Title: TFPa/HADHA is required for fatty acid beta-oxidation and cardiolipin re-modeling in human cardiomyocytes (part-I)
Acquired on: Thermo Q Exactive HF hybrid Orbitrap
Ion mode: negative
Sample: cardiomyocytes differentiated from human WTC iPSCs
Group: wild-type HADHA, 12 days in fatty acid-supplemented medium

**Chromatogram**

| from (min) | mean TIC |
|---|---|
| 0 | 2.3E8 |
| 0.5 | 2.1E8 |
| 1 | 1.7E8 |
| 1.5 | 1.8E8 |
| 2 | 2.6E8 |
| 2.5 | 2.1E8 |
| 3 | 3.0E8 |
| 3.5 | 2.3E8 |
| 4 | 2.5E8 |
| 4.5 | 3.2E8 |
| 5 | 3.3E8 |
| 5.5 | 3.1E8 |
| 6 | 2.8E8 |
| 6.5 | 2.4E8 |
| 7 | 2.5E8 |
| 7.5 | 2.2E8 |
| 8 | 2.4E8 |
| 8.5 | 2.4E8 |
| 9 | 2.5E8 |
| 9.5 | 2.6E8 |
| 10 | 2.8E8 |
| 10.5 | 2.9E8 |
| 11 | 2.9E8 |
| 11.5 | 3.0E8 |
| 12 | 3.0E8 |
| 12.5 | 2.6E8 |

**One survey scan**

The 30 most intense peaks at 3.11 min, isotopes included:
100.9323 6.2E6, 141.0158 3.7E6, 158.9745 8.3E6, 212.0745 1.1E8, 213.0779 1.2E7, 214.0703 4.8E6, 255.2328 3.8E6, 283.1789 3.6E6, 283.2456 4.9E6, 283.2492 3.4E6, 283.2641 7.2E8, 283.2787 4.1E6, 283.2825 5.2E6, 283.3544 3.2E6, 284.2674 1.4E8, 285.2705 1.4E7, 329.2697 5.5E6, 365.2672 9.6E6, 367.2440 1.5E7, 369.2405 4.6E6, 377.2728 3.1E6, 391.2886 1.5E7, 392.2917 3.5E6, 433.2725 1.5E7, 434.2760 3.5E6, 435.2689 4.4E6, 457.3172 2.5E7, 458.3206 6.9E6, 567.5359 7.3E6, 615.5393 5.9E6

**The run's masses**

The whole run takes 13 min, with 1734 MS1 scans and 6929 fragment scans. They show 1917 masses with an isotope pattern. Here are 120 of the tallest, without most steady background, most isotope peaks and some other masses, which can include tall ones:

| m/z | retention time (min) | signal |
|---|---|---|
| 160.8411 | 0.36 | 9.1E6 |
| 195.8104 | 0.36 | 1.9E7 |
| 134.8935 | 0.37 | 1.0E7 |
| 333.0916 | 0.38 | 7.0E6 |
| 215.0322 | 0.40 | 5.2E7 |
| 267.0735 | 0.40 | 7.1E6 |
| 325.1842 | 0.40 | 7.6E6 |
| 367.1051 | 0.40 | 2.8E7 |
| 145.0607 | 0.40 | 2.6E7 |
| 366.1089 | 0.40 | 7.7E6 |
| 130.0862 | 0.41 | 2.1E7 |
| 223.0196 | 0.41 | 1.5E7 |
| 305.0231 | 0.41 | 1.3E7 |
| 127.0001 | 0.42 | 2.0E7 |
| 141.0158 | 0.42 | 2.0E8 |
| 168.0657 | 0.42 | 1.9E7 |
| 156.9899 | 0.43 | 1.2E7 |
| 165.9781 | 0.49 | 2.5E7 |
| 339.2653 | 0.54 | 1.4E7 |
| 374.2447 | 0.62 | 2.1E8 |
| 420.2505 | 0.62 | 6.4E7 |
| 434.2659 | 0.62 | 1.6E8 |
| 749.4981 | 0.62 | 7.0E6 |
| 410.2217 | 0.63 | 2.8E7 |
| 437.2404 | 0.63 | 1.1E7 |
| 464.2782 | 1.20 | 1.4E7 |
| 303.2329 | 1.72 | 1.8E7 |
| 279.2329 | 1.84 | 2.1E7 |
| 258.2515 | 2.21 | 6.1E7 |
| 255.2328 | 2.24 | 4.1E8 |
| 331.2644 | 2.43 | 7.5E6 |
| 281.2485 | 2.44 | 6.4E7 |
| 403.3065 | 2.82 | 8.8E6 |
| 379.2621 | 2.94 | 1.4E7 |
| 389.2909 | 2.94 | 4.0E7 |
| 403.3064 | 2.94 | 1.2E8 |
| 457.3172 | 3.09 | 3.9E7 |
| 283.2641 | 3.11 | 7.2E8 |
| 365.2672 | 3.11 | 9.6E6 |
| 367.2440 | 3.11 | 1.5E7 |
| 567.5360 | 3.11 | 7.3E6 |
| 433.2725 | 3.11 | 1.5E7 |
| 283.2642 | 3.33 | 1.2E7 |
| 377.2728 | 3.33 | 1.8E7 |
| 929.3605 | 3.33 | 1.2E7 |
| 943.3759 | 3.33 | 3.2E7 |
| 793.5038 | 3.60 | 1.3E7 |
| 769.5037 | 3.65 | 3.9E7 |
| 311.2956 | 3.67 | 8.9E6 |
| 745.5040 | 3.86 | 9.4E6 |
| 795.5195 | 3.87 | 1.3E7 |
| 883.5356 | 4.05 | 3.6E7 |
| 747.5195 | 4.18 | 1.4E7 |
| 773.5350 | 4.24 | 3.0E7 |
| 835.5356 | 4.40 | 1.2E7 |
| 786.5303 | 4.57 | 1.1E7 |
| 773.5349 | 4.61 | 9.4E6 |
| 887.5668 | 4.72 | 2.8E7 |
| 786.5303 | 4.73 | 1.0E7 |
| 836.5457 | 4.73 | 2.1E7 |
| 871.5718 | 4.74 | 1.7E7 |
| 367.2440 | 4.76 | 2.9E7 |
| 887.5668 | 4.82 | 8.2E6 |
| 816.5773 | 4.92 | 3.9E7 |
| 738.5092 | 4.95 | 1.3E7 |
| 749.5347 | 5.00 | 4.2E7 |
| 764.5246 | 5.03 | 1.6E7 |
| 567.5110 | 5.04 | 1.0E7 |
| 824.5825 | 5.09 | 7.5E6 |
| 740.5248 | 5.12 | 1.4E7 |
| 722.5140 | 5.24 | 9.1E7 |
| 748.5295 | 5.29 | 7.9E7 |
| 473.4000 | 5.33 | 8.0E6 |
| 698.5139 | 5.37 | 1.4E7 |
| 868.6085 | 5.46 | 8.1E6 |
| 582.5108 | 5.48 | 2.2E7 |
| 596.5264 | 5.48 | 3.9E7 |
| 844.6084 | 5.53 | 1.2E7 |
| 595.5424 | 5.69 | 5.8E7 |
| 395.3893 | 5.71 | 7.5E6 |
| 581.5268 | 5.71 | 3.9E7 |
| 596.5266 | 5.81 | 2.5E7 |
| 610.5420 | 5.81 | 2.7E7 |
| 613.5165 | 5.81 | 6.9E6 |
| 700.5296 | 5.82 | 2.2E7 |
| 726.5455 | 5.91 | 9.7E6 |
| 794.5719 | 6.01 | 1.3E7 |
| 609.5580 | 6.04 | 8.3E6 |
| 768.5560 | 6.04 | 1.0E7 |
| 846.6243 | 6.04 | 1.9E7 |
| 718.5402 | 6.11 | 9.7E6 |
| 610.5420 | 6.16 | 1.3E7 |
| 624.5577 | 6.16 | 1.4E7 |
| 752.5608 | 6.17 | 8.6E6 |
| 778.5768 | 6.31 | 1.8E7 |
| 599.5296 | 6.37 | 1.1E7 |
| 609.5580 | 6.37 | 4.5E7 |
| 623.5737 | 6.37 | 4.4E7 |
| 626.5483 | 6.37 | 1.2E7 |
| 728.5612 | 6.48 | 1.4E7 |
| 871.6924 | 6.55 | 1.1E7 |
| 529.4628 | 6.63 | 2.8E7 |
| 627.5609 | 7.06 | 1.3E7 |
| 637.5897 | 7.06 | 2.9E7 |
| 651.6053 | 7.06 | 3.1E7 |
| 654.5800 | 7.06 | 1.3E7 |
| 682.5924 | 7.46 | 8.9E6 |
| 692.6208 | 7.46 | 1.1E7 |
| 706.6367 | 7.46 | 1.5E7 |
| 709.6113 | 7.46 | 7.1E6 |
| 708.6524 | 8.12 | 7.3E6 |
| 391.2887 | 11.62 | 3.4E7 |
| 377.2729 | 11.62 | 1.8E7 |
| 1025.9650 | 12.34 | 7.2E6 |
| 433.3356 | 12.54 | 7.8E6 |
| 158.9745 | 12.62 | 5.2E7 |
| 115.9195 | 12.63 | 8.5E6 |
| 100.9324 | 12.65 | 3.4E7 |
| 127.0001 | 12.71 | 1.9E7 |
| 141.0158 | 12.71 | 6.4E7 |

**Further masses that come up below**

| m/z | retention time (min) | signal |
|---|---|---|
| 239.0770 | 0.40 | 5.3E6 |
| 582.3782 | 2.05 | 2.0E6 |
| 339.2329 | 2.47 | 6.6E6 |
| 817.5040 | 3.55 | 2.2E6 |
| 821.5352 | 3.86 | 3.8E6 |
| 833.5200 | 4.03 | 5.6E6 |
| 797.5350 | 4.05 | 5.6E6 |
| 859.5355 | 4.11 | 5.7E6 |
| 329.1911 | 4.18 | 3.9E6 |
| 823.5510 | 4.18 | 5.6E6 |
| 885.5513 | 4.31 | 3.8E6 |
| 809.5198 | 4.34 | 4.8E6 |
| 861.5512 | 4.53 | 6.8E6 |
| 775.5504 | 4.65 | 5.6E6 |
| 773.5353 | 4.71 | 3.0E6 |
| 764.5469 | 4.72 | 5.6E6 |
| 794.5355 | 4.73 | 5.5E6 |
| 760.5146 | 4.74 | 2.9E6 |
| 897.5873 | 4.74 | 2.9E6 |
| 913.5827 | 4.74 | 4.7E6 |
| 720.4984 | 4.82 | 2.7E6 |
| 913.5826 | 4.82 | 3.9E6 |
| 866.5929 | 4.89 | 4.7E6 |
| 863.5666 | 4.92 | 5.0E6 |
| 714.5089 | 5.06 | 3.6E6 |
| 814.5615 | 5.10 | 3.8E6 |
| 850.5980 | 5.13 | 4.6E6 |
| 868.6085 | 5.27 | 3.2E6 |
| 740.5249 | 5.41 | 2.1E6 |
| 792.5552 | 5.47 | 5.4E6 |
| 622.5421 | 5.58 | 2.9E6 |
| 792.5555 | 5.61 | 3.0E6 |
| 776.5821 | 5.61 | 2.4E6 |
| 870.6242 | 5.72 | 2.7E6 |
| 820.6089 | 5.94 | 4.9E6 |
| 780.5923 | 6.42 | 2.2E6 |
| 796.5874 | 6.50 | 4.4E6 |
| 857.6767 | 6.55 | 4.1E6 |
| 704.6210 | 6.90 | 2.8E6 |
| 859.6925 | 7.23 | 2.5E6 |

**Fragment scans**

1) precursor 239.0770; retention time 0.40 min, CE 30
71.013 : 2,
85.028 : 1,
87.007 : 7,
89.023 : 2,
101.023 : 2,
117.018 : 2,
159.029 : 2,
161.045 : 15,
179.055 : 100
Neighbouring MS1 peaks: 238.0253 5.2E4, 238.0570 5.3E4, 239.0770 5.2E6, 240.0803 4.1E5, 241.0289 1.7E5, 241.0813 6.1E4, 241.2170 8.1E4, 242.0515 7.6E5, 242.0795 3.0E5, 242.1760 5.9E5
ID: [M+CH3COO]- of C6H12O6; probably myo-Inositol, OC1C(O)C(O)C(O)C(O)C1O or a near isomer. Confidence 0.72. Likely class: Organooxygen compounds.
Fragment ions: 161.045 = C6H9O5- | 179.055 = C6H11O6-

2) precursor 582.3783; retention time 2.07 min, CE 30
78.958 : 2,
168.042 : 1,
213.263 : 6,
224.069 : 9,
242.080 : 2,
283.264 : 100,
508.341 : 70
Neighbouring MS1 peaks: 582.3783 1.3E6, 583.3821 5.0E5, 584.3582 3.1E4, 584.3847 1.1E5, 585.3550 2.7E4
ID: Lipid LPC 18:0 (C26H54NO7P, [M+CH3COO]-), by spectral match. (lysophosphatidylcholine).
Fragment ions: 224.069 = C7H15NO5P- | 242.080 = C7H17NO6P- | 283.264 = C18H35O2- | 508.341 = C25H51NO7P-

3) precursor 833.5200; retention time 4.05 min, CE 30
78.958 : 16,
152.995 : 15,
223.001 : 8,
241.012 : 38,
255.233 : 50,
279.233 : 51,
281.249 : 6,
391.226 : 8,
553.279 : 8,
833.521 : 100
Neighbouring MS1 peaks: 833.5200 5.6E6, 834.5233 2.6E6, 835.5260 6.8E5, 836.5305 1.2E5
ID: The fragments point to phosphatidylinositol: PI 16:0_18:2, C43H79O13P, [M-H]-.
Fragment ions: 152.995 = C3H6O5P- | 223.001 = C6H8O7P- | 241.012 = C6H10O8P- | 255.233 = C16H31O2- | 279.233 = C18H31O2- | 281.249 = C18H33O2- | 391.226 = C19H36O6P- | 553.279 = C25H46O11P- | 833.521 = precursor

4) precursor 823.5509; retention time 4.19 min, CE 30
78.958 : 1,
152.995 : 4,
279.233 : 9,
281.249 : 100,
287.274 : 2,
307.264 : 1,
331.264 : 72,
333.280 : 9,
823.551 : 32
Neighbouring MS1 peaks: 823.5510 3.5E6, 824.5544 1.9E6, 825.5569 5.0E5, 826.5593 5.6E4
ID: Level 3: PG 18:1_22:4 | C46H81O10P | [M-H]-.
Fragment ions: 152.995 = C3H6O5P- | 279.233 = C18H31O2- | 281.249 = C18H33O2- | 331.264 = C22H35O2- | 333.280 = C22H37O2- | 823.551 = precursor

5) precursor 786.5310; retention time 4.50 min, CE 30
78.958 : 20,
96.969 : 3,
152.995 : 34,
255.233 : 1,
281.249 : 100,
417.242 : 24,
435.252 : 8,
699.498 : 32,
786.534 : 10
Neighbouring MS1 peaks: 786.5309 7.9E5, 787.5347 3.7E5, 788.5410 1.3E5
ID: [M-H]- of PS 18:1_18:1, C42H78NO10P (rule-based lipid annotation). Chain lengths come from the fragments; sn-positions and double-bond positions are open.
Fragment ions: 152.995 = C3H6O5P- | 281.249 = C18H33O2- | 417.242 = C21H38O6P- | 435.252 = C21H40O7P- | 699.498 = C39H72O8P- | 786.534 = precursor

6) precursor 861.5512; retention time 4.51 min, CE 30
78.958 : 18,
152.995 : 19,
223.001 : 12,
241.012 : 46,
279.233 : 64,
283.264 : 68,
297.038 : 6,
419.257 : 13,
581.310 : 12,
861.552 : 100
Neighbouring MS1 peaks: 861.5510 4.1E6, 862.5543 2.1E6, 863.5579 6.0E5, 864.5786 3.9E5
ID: Level 3: PI 18:0_18:2 | C45H83O13P | [M-H]-. Double-bond positions are not determined.
Fragment ions: 152.995 = C3H6O5P- | 223.001 = C6H8O7P- | 241.012 = C6H10O8P- | 279.233 = C18H31O2- | 283.264 = C18H35O2- | 297.038 = C9H14O9P- | 419.257 = C21H40O6P- | 581.310 = C27H50O11P- | 861.552 = precursor

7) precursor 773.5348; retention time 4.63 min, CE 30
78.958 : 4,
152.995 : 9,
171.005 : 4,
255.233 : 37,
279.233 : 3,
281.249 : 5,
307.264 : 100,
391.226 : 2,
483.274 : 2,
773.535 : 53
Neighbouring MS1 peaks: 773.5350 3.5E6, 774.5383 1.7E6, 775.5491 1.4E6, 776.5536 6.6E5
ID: Lipid: PG 16:0_20:2 (C42H79O10P, [M-H]-).
Fragment ions: 152.995 = C3H6O5P- | 255.233 = C16H31O2- | 281.249 = C18H33O2- | 307.264 = C20H35O2- | 773.535 = precursor

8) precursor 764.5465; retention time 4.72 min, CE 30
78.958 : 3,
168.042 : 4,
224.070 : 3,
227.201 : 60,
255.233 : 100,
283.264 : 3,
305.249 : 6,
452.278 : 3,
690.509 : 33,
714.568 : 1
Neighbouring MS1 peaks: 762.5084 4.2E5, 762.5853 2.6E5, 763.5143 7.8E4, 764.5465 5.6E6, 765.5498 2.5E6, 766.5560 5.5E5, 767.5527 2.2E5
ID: Level 3: PC 14:0_16:0 | C38H76NO8P | [M+CH3COO]-. Branching and the place of the chain on the backbone are not determined.
Fragment ions: 168.042 = C4H11NO4P- | 227.201 = C14H27O2- | 255.233 = C16H31O2- | 305.249 = C20H33O2- | 690.509 = C37H73NO8P-

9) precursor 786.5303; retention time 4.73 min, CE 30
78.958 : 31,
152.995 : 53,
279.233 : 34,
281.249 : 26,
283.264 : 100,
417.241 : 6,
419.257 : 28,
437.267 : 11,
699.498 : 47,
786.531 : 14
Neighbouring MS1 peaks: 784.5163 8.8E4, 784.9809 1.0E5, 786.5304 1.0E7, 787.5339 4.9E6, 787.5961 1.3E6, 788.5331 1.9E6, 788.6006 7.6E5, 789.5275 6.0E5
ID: Appears at about the same time as scan 8, and together they fit one molecule, C38H76NO8P, as [M+CH3COO]- there and [M-H+CH3COONa]- here. From this scan alone: PS 36:2, C42H78NO10P, [M-H]-; phosphatidylserine by its class-specific fragments. Only the total of carbons and double bonds is known.
Fragment ions: 152.995 = C3H6O5P- | 279.233 = C18H31O2- | 281.249 = C18H33O2- | 283.264 = C18H35O2- | 417.241 = C21H38O6P- | 419.257 = C21H40O6P- | 437.267 = C21H42O7P- | 699.498 = C39H72O8P- | 786.531 = precursor

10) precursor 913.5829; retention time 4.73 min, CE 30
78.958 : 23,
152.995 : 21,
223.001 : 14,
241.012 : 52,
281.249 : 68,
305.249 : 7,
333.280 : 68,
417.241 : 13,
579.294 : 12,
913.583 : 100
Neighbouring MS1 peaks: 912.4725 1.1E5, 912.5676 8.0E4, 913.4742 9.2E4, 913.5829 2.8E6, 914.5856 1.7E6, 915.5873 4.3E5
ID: The fragments point to phosphatidylinositol: PI 18:1_22:3, C49H87O13P, [M-H]-. Chain lengths come from the fragments; sn-positions and double-bond positions are open.
Fragment ions: 152.995 = C3H6O5P- | 223.001 = C6H8O7P- | 241.012 = C6H10O8P- | 281.249 = C18H33O2- | 305.249 = C20H33O2- | 333.280 = C22H37O2- | 417.241 = C21H38O6P- | 579.294 = C27H48O11P- | 913.583 = precursor

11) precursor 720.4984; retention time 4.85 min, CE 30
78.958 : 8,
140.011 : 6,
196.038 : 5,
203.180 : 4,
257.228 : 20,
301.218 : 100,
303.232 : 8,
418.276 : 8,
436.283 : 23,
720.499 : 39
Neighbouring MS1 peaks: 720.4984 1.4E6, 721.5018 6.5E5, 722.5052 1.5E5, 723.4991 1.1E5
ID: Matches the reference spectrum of PE O-36:6: C41H72NO7P, ion [M-H]-. Sum composition; the individual chains are not resolved. Class: ether phosphatidylethanolamine.
Fragment ions: 257.228 = C19H29- | 301.218 = C20H29O2- | 303.232 = C20H31O2- | 436.283 = C21H43NO6P- | 720.499 = precursor

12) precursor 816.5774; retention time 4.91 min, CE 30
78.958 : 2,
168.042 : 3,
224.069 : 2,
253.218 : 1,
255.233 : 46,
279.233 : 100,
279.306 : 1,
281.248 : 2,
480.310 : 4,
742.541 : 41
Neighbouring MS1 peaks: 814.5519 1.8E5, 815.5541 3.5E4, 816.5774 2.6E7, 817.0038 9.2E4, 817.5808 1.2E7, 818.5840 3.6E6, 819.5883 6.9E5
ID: Fragments are those of a phosphatidylcholine. Mass fits PC 16:0_18:2, C42H80NO8P, as [M+CH3COO]-. Chain lengths come from the fragments; sn-positions and double-bond positions are open.
Fragment ions: 255.233 = C16H31O2- | 279.233 = C18H31O2- | 742.541 = C41H77NO8P-

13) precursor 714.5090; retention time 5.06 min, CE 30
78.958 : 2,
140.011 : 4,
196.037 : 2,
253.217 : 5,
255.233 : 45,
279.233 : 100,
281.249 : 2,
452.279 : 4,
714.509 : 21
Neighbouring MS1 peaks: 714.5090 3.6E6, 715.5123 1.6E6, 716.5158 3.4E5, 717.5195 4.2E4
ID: Level 3: PE 16:0_18:2 | C39H74NO8P | [M-H]-.
Fragment ions: 253.217 = C16H29O2- | 255.233 = C16H31O2- | 279.233 = C18H31O2- | 714.509 = precursor

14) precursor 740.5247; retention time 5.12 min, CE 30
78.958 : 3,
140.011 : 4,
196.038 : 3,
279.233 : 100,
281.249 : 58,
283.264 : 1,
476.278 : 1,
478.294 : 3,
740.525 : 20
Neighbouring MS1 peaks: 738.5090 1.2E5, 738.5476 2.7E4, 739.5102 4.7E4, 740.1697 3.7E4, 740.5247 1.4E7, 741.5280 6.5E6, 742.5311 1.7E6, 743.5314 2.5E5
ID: Level 3: PE 18:1_18:2 | C41H76NO8P | [M-H]-. Chain lengths come from the fragments; sn-positions and double-bond positions are open.
Fragment ions: 279.233 = C18H31O2- | 281.249 = C18H33O2- | 740.525 = precursor

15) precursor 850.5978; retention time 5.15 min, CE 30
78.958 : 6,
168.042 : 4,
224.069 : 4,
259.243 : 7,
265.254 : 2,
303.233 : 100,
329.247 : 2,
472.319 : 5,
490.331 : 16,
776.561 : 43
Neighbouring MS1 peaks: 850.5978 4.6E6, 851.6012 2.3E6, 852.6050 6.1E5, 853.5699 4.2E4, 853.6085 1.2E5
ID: Tentatively the lipid PC O-38:6 (C46H82NO7P, [M+CH3COO]-). Confidence 0.58.
Fragment ions: 259.243 = C19H31- | 303.233 = C20H31O2- | 472.319 = C25H47NO5P- | 490.331 = C25H49NO6P- | 776.561 = C45H79NO7P-

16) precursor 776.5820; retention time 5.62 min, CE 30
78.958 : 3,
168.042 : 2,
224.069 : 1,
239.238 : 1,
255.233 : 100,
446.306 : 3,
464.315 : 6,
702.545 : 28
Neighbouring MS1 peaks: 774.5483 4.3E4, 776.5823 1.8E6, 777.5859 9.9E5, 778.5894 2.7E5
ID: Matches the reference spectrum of PC O-32:1: C40H80NO7P, ion [M+CH3COO]-. Sum composition; the individual chains are not resolved. Class: ether phosphatidylcholine.
Fragment ions: 168.042 = C4H11NO4P- | 224.069 = C7H15NO5P- | 239.238 = C16H31O- | 255.233 = C16H31O2- | 464.315 = C23H47NO6P- | 702.545 = C39H77NO7P-

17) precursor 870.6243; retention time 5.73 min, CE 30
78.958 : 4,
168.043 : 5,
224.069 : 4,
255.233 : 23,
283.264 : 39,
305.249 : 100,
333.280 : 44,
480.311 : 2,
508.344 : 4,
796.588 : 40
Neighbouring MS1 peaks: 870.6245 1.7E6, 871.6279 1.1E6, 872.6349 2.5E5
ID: PC 38:3, C46H86NO8P, [M+CH3COO]-; phosphatidylcholine by its class-specific fragments. Only the total of carbons and double bonds is known.
Fragment ions: 168.043 = C4H11NO4P- | 224.069 = C7H15NO5P- | 255.233 = C16H31O2- | 283.264 = C18H35O2- | 305.249 = C20H33O2- | 333.280 = C22H37O2- | 796.588 = C45H83NO8P-

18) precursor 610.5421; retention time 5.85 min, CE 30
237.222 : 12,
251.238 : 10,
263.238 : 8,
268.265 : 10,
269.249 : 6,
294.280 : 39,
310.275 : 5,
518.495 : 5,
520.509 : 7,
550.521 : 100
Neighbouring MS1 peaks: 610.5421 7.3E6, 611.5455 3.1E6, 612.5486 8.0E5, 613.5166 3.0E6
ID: Cer 35:1;O2, C35H69NO3, [M+CH3COO]- (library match). Belongs to ceramide.
Fragment ions: 237.222 = C16H29O- | 251.238 = C17H31O- | 263.238 = C18H31O- | 268.265 = C17H34NO- | 269.249 = C17H33O2- | 294.280 = C19H36NO- | 518.495 = C34H64NO2- | 550.521 = C35H68NO3-

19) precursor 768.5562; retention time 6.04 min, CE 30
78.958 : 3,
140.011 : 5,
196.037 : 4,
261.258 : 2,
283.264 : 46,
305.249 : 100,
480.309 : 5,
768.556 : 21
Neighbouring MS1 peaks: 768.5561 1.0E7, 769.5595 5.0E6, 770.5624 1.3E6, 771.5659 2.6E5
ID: The fragments point to phosphatidylethanolamine: PE 18:0_20:3, C43H80NO8P, [M-H]-.
Fragment ions: 140.011 = C2H7NO4P- | 283.264 = C18H35O2- | 305.249 = C20H33O2- | 480.309 = C23H47NO7P- | 768.556 = precursor

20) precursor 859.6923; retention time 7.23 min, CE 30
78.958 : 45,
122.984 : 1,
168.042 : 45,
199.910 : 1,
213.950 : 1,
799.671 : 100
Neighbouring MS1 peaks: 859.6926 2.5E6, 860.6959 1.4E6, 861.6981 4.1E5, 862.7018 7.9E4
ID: SM 42:1;O2, C47H95N2O6P, [M+HCOO]-; sphingomyelin by its class-specific fragments. Only the total of carbons and double bonds is known.
Fragment ions: 168.042 = C4H11NO4P- | 799.671 = C46H92N2O6P-

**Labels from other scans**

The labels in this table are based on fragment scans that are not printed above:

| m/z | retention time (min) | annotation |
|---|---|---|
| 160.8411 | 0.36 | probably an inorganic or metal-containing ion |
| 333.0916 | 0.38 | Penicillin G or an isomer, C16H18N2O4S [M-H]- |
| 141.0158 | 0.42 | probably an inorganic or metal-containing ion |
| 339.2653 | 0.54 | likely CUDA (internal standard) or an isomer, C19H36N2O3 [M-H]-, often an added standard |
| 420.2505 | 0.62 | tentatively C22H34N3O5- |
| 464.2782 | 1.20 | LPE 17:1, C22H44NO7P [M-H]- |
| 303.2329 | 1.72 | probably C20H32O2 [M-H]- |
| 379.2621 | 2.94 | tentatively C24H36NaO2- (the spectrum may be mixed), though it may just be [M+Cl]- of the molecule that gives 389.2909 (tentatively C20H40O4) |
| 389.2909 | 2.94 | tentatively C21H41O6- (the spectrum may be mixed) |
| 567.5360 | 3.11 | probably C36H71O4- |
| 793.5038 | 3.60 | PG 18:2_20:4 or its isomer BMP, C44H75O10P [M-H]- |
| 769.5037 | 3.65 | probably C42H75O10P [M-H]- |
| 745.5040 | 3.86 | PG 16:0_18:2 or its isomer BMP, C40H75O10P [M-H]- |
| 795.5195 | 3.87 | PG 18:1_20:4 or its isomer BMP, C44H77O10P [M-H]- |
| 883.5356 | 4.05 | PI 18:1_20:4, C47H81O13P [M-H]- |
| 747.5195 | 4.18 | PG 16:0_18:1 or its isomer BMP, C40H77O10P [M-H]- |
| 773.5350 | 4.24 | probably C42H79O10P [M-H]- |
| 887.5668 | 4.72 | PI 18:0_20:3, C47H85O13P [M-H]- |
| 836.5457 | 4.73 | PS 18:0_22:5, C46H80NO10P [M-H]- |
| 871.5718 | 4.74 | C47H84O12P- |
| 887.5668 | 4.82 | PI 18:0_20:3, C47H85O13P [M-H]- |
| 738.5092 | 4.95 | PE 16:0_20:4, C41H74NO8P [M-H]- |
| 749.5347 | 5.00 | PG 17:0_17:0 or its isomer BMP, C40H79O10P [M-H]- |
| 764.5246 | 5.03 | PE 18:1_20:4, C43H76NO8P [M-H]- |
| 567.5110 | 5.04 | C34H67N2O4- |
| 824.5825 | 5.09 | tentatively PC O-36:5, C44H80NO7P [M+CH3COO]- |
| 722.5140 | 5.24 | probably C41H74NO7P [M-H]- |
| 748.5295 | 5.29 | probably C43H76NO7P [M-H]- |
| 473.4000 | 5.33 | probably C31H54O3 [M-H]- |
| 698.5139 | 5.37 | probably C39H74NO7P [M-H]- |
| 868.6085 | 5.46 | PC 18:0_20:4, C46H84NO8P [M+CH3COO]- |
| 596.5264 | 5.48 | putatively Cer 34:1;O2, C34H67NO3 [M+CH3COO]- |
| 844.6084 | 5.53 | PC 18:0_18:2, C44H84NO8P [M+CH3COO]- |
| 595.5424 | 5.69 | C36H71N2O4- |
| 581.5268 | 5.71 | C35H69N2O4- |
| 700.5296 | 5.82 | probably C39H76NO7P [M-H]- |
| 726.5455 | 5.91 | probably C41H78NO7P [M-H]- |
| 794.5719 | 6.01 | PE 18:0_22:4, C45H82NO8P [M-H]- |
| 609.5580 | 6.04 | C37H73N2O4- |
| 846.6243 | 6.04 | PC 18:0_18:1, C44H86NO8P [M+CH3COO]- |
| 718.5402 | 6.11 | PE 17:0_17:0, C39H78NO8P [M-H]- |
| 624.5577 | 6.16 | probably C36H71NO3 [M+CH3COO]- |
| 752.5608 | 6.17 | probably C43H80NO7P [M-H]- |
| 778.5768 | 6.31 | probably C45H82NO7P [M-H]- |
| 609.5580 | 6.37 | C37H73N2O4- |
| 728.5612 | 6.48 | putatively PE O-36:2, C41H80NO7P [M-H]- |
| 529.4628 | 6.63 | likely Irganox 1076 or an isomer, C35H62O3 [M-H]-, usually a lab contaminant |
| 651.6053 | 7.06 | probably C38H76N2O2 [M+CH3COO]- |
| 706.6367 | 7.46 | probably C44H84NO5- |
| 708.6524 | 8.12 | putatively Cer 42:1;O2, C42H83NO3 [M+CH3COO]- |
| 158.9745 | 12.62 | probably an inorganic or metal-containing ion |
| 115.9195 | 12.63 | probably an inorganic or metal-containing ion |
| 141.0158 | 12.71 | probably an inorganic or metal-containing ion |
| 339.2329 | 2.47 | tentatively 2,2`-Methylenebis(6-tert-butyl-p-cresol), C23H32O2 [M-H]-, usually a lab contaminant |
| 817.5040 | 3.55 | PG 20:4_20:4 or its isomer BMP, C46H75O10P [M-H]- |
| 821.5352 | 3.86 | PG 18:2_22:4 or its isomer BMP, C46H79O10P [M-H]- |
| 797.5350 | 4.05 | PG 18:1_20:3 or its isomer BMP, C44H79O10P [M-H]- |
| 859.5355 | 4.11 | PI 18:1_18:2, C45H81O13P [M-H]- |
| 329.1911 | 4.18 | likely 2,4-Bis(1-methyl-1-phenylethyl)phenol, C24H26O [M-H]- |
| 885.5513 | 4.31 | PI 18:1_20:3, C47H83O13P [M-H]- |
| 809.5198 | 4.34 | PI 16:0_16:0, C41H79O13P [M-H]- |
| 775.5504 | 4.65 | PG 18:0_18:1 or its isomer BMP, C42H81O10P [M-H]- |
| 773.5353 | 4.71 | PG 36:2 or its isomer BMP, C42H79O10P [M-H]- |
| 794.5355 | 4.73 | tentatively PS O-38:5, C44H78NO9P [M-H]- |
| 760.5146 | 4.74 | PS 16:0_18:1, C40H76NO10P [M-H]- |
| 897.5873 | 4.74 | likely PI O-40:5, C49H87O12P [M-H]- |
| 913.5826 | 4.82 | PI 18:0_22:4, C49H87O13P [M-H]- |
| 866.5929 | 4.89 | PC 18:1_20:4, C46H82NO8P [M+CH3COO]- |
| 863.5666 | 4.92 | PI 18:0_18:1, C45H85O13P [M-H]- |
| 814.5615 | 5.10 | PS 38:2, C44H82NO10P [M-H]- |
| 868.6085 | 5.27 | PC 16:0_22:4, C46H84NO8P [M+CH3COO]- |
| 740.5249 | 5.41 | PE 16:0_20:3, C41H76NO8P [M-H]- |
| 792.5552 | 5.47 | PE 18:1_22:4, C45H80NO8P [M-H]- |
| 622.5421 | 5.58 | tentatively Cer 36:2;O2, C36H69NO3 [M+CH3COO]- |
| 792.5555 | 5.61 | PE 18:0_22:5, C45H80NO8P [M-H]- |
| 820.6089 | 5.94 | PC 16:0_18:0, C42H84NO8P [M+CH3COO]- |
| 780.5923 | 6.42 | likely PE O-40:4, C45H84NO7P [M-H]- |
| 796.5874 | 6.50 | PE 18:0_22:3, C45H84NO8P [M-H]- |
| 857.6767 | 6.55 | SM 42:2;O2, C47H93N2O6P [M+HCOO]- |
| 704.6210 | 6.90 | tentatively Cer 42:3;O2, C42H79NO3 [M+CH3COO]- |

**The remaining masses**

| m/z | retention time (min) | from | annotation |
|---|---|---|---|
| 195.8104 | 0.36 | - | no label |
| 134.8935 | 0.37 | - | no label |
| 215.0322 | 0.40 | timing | probably [M+Cl]- of the molecule that gives 239.0770 (likely myo-Inositol or an isomer) |
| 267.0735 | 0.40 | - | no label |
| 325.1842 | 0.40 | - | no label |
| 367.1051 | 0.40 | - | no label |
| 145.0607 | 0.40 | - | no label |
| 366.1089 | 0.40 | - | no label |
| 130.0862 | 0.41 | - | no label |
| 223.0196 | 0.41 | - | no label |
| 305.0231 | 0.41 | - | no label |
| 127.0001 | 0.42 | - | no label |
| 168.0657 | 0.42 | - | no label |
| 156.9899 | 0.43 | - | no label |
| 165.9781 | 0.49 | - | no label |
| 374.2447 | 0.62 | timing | probably [M-H]- of the molecule that gives 420.2505 (tentatively C21H33N3O3) |
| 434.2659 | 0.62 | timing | probably [M+CH3COO]- of the molecule that gives 420.2505 (tentatively C21H33N3O3) |
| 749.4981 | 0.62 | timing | probably [2M-H]- of the molecule that gives 420.2505 (tentatively C21H33N3O3) |
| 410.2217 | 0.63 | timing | probably [M+Cl]- of the molecule that gives 420.2505 (tentatively C21H33N3O3) |
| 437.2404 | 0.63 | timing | probably [M+NO3]- of the molecule that gives 420.2505 (tentatively C21H33N3O3) |
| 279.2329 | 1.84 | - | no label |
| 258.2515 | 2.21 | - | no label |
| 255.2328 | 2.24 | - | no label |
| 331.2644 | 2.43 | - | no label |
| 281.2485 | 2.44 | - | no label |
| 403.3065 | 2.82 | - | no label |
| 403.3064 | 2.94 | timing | probably [M+CH3COO]- of the molecule that gives 389.2909 (tentatively C20H40O4) |
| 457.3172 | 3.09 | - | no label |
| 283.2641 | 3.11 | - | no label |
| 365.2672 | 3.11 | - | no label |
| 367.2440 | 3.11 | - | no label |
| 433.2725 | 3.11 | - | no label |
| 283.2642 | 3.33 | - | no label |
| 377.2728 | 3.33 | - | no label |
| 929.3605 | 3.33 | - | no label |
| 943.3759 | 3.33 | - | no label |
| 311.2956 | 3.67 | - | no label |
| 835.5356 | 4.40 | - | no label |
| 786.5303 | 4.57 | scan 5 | PS 18:1_18:1, C42H78NO10P [M-H]- |
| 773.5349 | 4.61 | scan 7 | PG 16:0_20:2 or its isomer BMP, C42H79O10P [M-H]- |
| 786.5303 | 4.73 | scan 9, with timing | PS 36:2, C42H78NO10P [M-H]-, though it may just be [M-H+CH3COONa]- of the molecule that gives 764.5469 (PC 14:0_16:0) |
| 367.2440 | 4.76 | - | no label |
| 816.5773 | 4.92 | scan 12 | PC 16:0_18:2, C42H80NO8P [M+CH3COO]- |
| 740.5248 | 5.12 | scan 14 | PE 18:1_18:2, C41H76NO8P [M-H]- |
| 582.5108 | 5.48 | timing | probably [M+HCOO]- of the molecule that gives 596.5264 (putatively Cer 34:1;O2) |
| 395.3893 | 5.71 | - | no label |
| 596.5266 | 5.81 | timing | probably [M+HCOO]- of the molecule that gives 610.5420 (putatively Cer 35:1;O2) |
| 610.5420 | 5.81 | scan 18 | putatively Cer 35:1;O2, C35H69NO3 [M+CH3COO]- |
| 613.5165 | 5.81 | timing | probably [M+NO3]- of the molecule that gives 610.5420 (putatively Cer 35:1;O2) |
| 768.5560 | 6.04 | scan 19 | PE 18:0_20:3, C43H80NO8P [M-H]- |
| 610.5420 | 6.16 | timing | probably [M+HCOO]- of the molecule that gives 624.5577 (C36H71NO3) |
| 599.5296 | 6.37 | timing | probably [M+Cl]- of the molecule that gives 609.5580 (C36H72N2O2) |
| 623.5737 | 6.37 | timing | probably [M+CH3COO]- of the molecule that gives 609.5580 (C36H72N2O2) |
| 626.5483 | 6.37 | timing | probably [M+NO3]- of the molecule that gives 609.5580 (C36H72N2O2) |
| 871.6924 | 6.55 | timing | probably [M+CH3COO]- of the molecule that gives 857.6767 (SM 42:2;O2) |
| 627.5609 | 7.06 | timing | probably [M+Cl]- of the molecule that gives 651.6053 (C38H76N2O2) |
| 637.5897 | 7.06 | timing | probably [M+HCOO]- of the molecule that gives 651.6053 (C38H76N2O2) |
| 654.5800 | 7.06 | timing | probably [M+NO3]- of the molecule that gives 651.6053 (C38H76N2O2) |
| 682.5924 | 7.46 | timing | probably [M+Cl]- of the molecule that gives 706.6367 (C42H81NO3) |
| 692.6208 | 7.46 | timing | probably [M+HCOO]- of the molecule that gives 706.6367 (C42H81NO3) |
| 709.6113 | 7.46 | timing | probably [M+NO3]- of the molecule that gives 706.6367 (C42H81NO3) |
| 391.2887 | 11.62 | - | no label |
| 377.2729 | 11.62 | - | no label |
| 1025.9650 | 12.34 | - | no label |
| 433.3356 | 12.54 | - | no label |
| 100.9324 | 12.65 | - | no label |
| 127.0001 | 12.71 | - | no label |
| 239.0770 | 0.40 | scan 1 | likely myo-Inositol or an isomer, C6H12O6 [M+CH3COO]- |
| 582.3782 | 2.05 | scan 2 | putatively LPC 18:0, C26H54NO7P [M+CH3COO]- |
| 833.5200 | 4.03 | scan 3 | PI 16:0_18:2, C43H79O13P [M-H]- |
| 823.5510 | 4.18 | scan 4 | PG 18:1_22:4 or its isomer BMP, C46H81O10P [M-H]- |
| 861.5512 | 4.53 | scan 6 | PI 18:0_18:2, C45H83O13P [M-H]- |
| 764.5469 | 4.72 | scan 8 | PC 14:0_16:0, C38H76NO8P [M+CH3COO]- |
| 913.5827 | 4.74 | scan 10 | PI 18:1_22:3, C49H87O13P [M-H]- |
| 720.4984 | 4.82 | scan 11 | putatively PE O-36:6, C41H72NO7P [M-H]- |
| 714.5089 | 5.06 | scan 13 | PE 16:0_18:2, C39H74NO8P [M-H]- |
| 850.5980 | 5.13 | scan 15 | tentatively PC O-38:6, C46H82NO7P [M+CH3COO]- |
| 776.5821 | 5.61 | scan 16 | putatively PC O-32:1, C40H80NO7P [M+CH3COO]- |
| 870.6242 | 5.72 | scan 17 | PC 38:3, C46H86NO8P [M+CH3COO]- |
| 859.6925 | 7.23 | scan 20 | SM 42:1;O2, C47H95N2O6P [M+HCOO]- |

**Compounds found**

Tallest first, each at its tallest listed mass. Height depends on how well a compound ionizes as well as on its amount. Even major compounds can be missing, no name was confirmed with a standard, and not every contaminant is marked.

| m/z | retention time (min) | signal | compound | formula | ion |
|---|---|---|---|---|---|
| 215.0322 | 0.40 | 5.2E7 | likely myo-Inositol or an isomer | C6H12O6 | probably [M+Cl]- |
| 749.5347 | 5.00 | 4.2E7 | PG 17:0_17:0 or its isomer BMP | C40H79O10P | [M-H]- |
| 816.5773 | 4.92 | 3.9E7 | PC 16:0_18:2 | C42H80NO8P | [M+CH3COO]- |
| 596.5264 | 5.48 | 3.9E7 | putatively Cer 34:1;O2 | C34H67NO3 | [M+CH3COO]- |
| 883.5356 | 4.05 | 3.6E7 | PI 18:1_20:4 | C47H81O13P | [M-H]- |
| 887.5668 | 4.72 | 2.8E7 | PI 18:0_20:3 | C47H85O13P | [M-H]- |
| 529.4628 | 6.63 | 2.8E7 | likely Irganox 1076 or an isomer, usually a lab contaminant | C35H62O3 | [M-H]- |
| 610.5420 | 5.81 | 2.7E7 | putatively Cer 35:1;O2 | C35H69NO3 | [M+CH3COO]- |
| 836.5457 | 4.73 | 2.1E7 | PS 18:0_22:5 | C46H80NO10P | [M-H]- |
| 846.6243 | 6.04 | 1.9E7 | PC 18:0_18:1 | C44H86NO8P | [M+CH3COO]- |
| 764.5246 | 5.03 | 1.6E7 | PE 18:1_20:4 | C43H76NO8P | [M-H]- |
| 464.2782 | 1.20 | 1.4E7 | LPE 17:1 | C22H44NO7P | [M-H]- |
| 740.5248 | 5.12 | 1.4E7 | PE 18:1_18:2 | C41H76NO8P | [M-H]- |
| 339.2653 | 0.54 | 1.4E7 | likely CUDA (internal standard) or an isomer, often an added standard | C19H36N2O3 | [M-H]- |
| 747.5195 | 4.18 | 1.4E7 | PG 16:0_18:1 or its isomer BMP | C40H77O10P | [M-H]- |
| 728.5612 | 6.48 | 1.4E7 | putatively PE O-36:2 | C41H80NO7P | [M-H]- |
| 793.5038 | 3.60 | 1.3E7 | PG 18:2_20:4 or its isomer BMP | C44H75O10P | [M-H]- |
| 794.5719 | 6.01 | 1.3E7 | PE 18:0_22:4 | C45H82NO8P | [M-H]- |
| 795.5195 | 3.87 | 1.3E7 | PG 18:1_20:4 or its isomer BMP | C44H77O10P | [M-H]- |
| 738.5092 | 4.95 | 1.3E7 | PE 16:0_20:4 | C41H74NO8P | [M-H]- |
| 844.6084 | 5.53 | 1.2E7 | PC 18:0_18:2 | C44H84NO8P | [M+CH3COO]- |
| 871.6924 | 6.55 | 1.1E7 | SM 42:2;O2 | C47H93N2O6P | probably [M+CH3COO]- |
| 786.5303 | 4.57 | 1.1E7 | PS 18:1_18:1 | C42H78NO10P | [M-H]- |
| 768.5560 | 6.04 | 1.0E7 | PE 18:0_20:3 | C43H80NO8P | [M-H]- |
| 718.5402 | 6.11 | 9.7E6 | PE 17:0_17:0 | C39H78NO8P | [M-H]- |
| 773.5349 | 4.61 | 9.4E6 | PG 16:0_20:2 or its isomer BMP | C42H79O10P | [M-H]- |
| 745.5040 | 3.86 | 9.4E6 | PG 16:0_18:2 or its isomer BMP | C40H75O10P | [M-H]- |
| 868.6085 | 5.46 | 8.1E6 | PC 18:0_20:4 | C46H84NO8P | [M+CH3COO]- |
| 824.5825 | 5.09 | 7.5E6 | tentatively PC O-36:5 | C44H80NO7P | [M+CH3COO]- |
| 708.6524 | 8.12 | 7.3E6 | putatively Cer 42:1;O2 | C42H83NO3 | [M+CH3COO]- |
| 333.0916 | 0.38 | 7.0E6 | Penicillin G or an isomer | C16H18N2O4S | [M-H]- |
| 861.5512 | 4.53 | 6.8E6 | PI 18:0_18:2 | C45H83O13P | [M-H]- |
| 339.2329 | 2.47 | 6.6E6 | tentatively 2,2`-Methylenebis(6-tert-butyl-p-cresol), usually a lab contaminant | C23H32O2 | [M-H]- |
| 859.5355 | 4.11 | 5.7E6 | PI 18:1_18:2 | C45H81O13P | [M-H]- |
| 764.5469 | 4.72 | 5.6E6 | PC 14:0_16:0 | C38H76NO8P | [M+CH3COO]- |
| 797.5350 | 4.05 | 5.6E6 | PG 18:1_20:3 or its isomer BMP | C44H79O10P | [M-H]- |
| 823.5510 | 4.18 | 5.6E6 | PG 18:1_22:4 or its isomer BMP | C46H81O10P | [M-H]- |
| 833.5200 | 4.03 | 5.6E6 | PI 16:0_18:2 | C43H79O13P | [M-H]- |
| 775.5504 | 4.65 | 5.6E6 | PG 18:0_18:1 or its isomer BMP | C42H81O10P | [M-H]- |
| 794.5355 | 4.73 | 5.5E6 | tentatively PS O-38:5 | C44H78NO9P | [M-H]- |
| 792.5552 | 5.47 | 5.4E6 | PE 18:1_22:4 | C45H80NO8P | [M-H]- |
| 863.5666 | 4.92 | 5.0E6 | PI 18:0_18:1 | C45H85O13P | [M-H]- |
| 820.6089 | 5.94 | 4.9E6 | PC 16:0_18:0 | C42H84NO8P | [M+CH3COO]- |
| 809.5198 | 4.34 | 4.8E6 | PI 16:0_16:0 | C41H79O13P | [M-H]- |
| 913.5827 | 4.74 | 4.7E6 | PI 18:1_22:3 | C49H87O13P | [M-H]- |
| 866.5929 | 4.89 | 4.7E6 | PC 18:1_20:4 | C46H82NO8P | [M+CH3COO]- |
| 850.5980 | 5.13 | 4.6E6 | tentatively PC O-38:6 | C46H82NO7P | [M+CH3COO]- |
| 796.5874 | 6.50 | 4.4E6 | PE 18:0_22:3 | C45H84NO8P | [M-H]- |
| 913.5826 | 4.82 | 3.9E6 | PI 18:0_22:4 | C49H87O13P | [M-H]- |
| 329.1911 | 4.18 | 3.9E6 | likely 2,4-Bis(1-methyl-1-phenylethyl)phenol | C24H26O | [M-H]- |
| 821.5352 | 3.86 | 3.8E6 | PG 18:2_22:4 or its isomer BMP | C46H79O10P | [M-H]- |
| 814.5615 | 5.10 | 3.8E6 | PS 38:2 | C44H82NO10P | [M-H]- |
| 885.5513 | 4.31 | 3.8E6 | PI 18:1_20:3 | C47H83O13P | [M-H]- |
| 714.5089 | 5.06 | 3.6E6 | PE 16:0_18:2 | C39H74NO8P | [M-H]- |
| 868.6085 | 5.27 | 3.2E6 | PC 16:0_22:4 | C46H84NO8P | [M+CH3COO]- |
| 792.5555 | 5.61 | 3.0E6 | PE 18:0_22:5 | C45H80NO8P | [M-H]- |
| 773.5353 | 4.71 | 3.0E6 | PG 36:2 or its isomer BMP | C42H79O10P | [M-H]- |
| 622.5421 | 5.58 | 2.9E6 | tentatively Cer 36:2;O2 | C36H69NO3 | [M+CH3COO]- |
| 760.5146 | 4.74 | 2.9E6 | PS 16:0_18:1 | C40H76NO10P | [M-H]- |
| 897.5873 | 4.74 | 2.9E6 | likely PI O-40:5 | C49H87O12P | [M-H]- |
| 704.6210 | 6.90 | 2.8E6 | tentatively Cer 42:3;O2 | C42H79NO3 | [M+CH3COO]- |
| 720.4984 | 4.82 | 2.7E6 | putatively PE O-36:6 | C41H72NO7P | [M-H]- |
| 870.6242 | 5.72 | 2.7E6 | PC 38:3 | C46H86NO8P | [M+CH3COO]- |
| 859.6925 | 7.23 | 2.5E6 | SM 42:1;O2 | C47H95N2O6P | [M+HCOO]- |
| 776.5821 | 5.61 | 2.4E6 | putatively PC O-32:1 | C40H80NO7P | [M+CH3COO]- |
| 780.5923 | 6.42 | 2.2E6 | likely PE O-40:4 | C45H84NO7P | [M-H]- |
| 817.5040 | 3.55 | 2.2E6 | PG 20:4_20:4 or its isomer BMP | C46H75O10P | [M-H]- |
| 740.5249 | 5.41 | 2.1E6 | PE 16:0_20:3 | C41H76NO8P | [M-H]- |
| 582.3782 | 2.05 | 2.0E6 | putatively LPC 18:0 | C26H54NO7P | [M+CH3COO]- |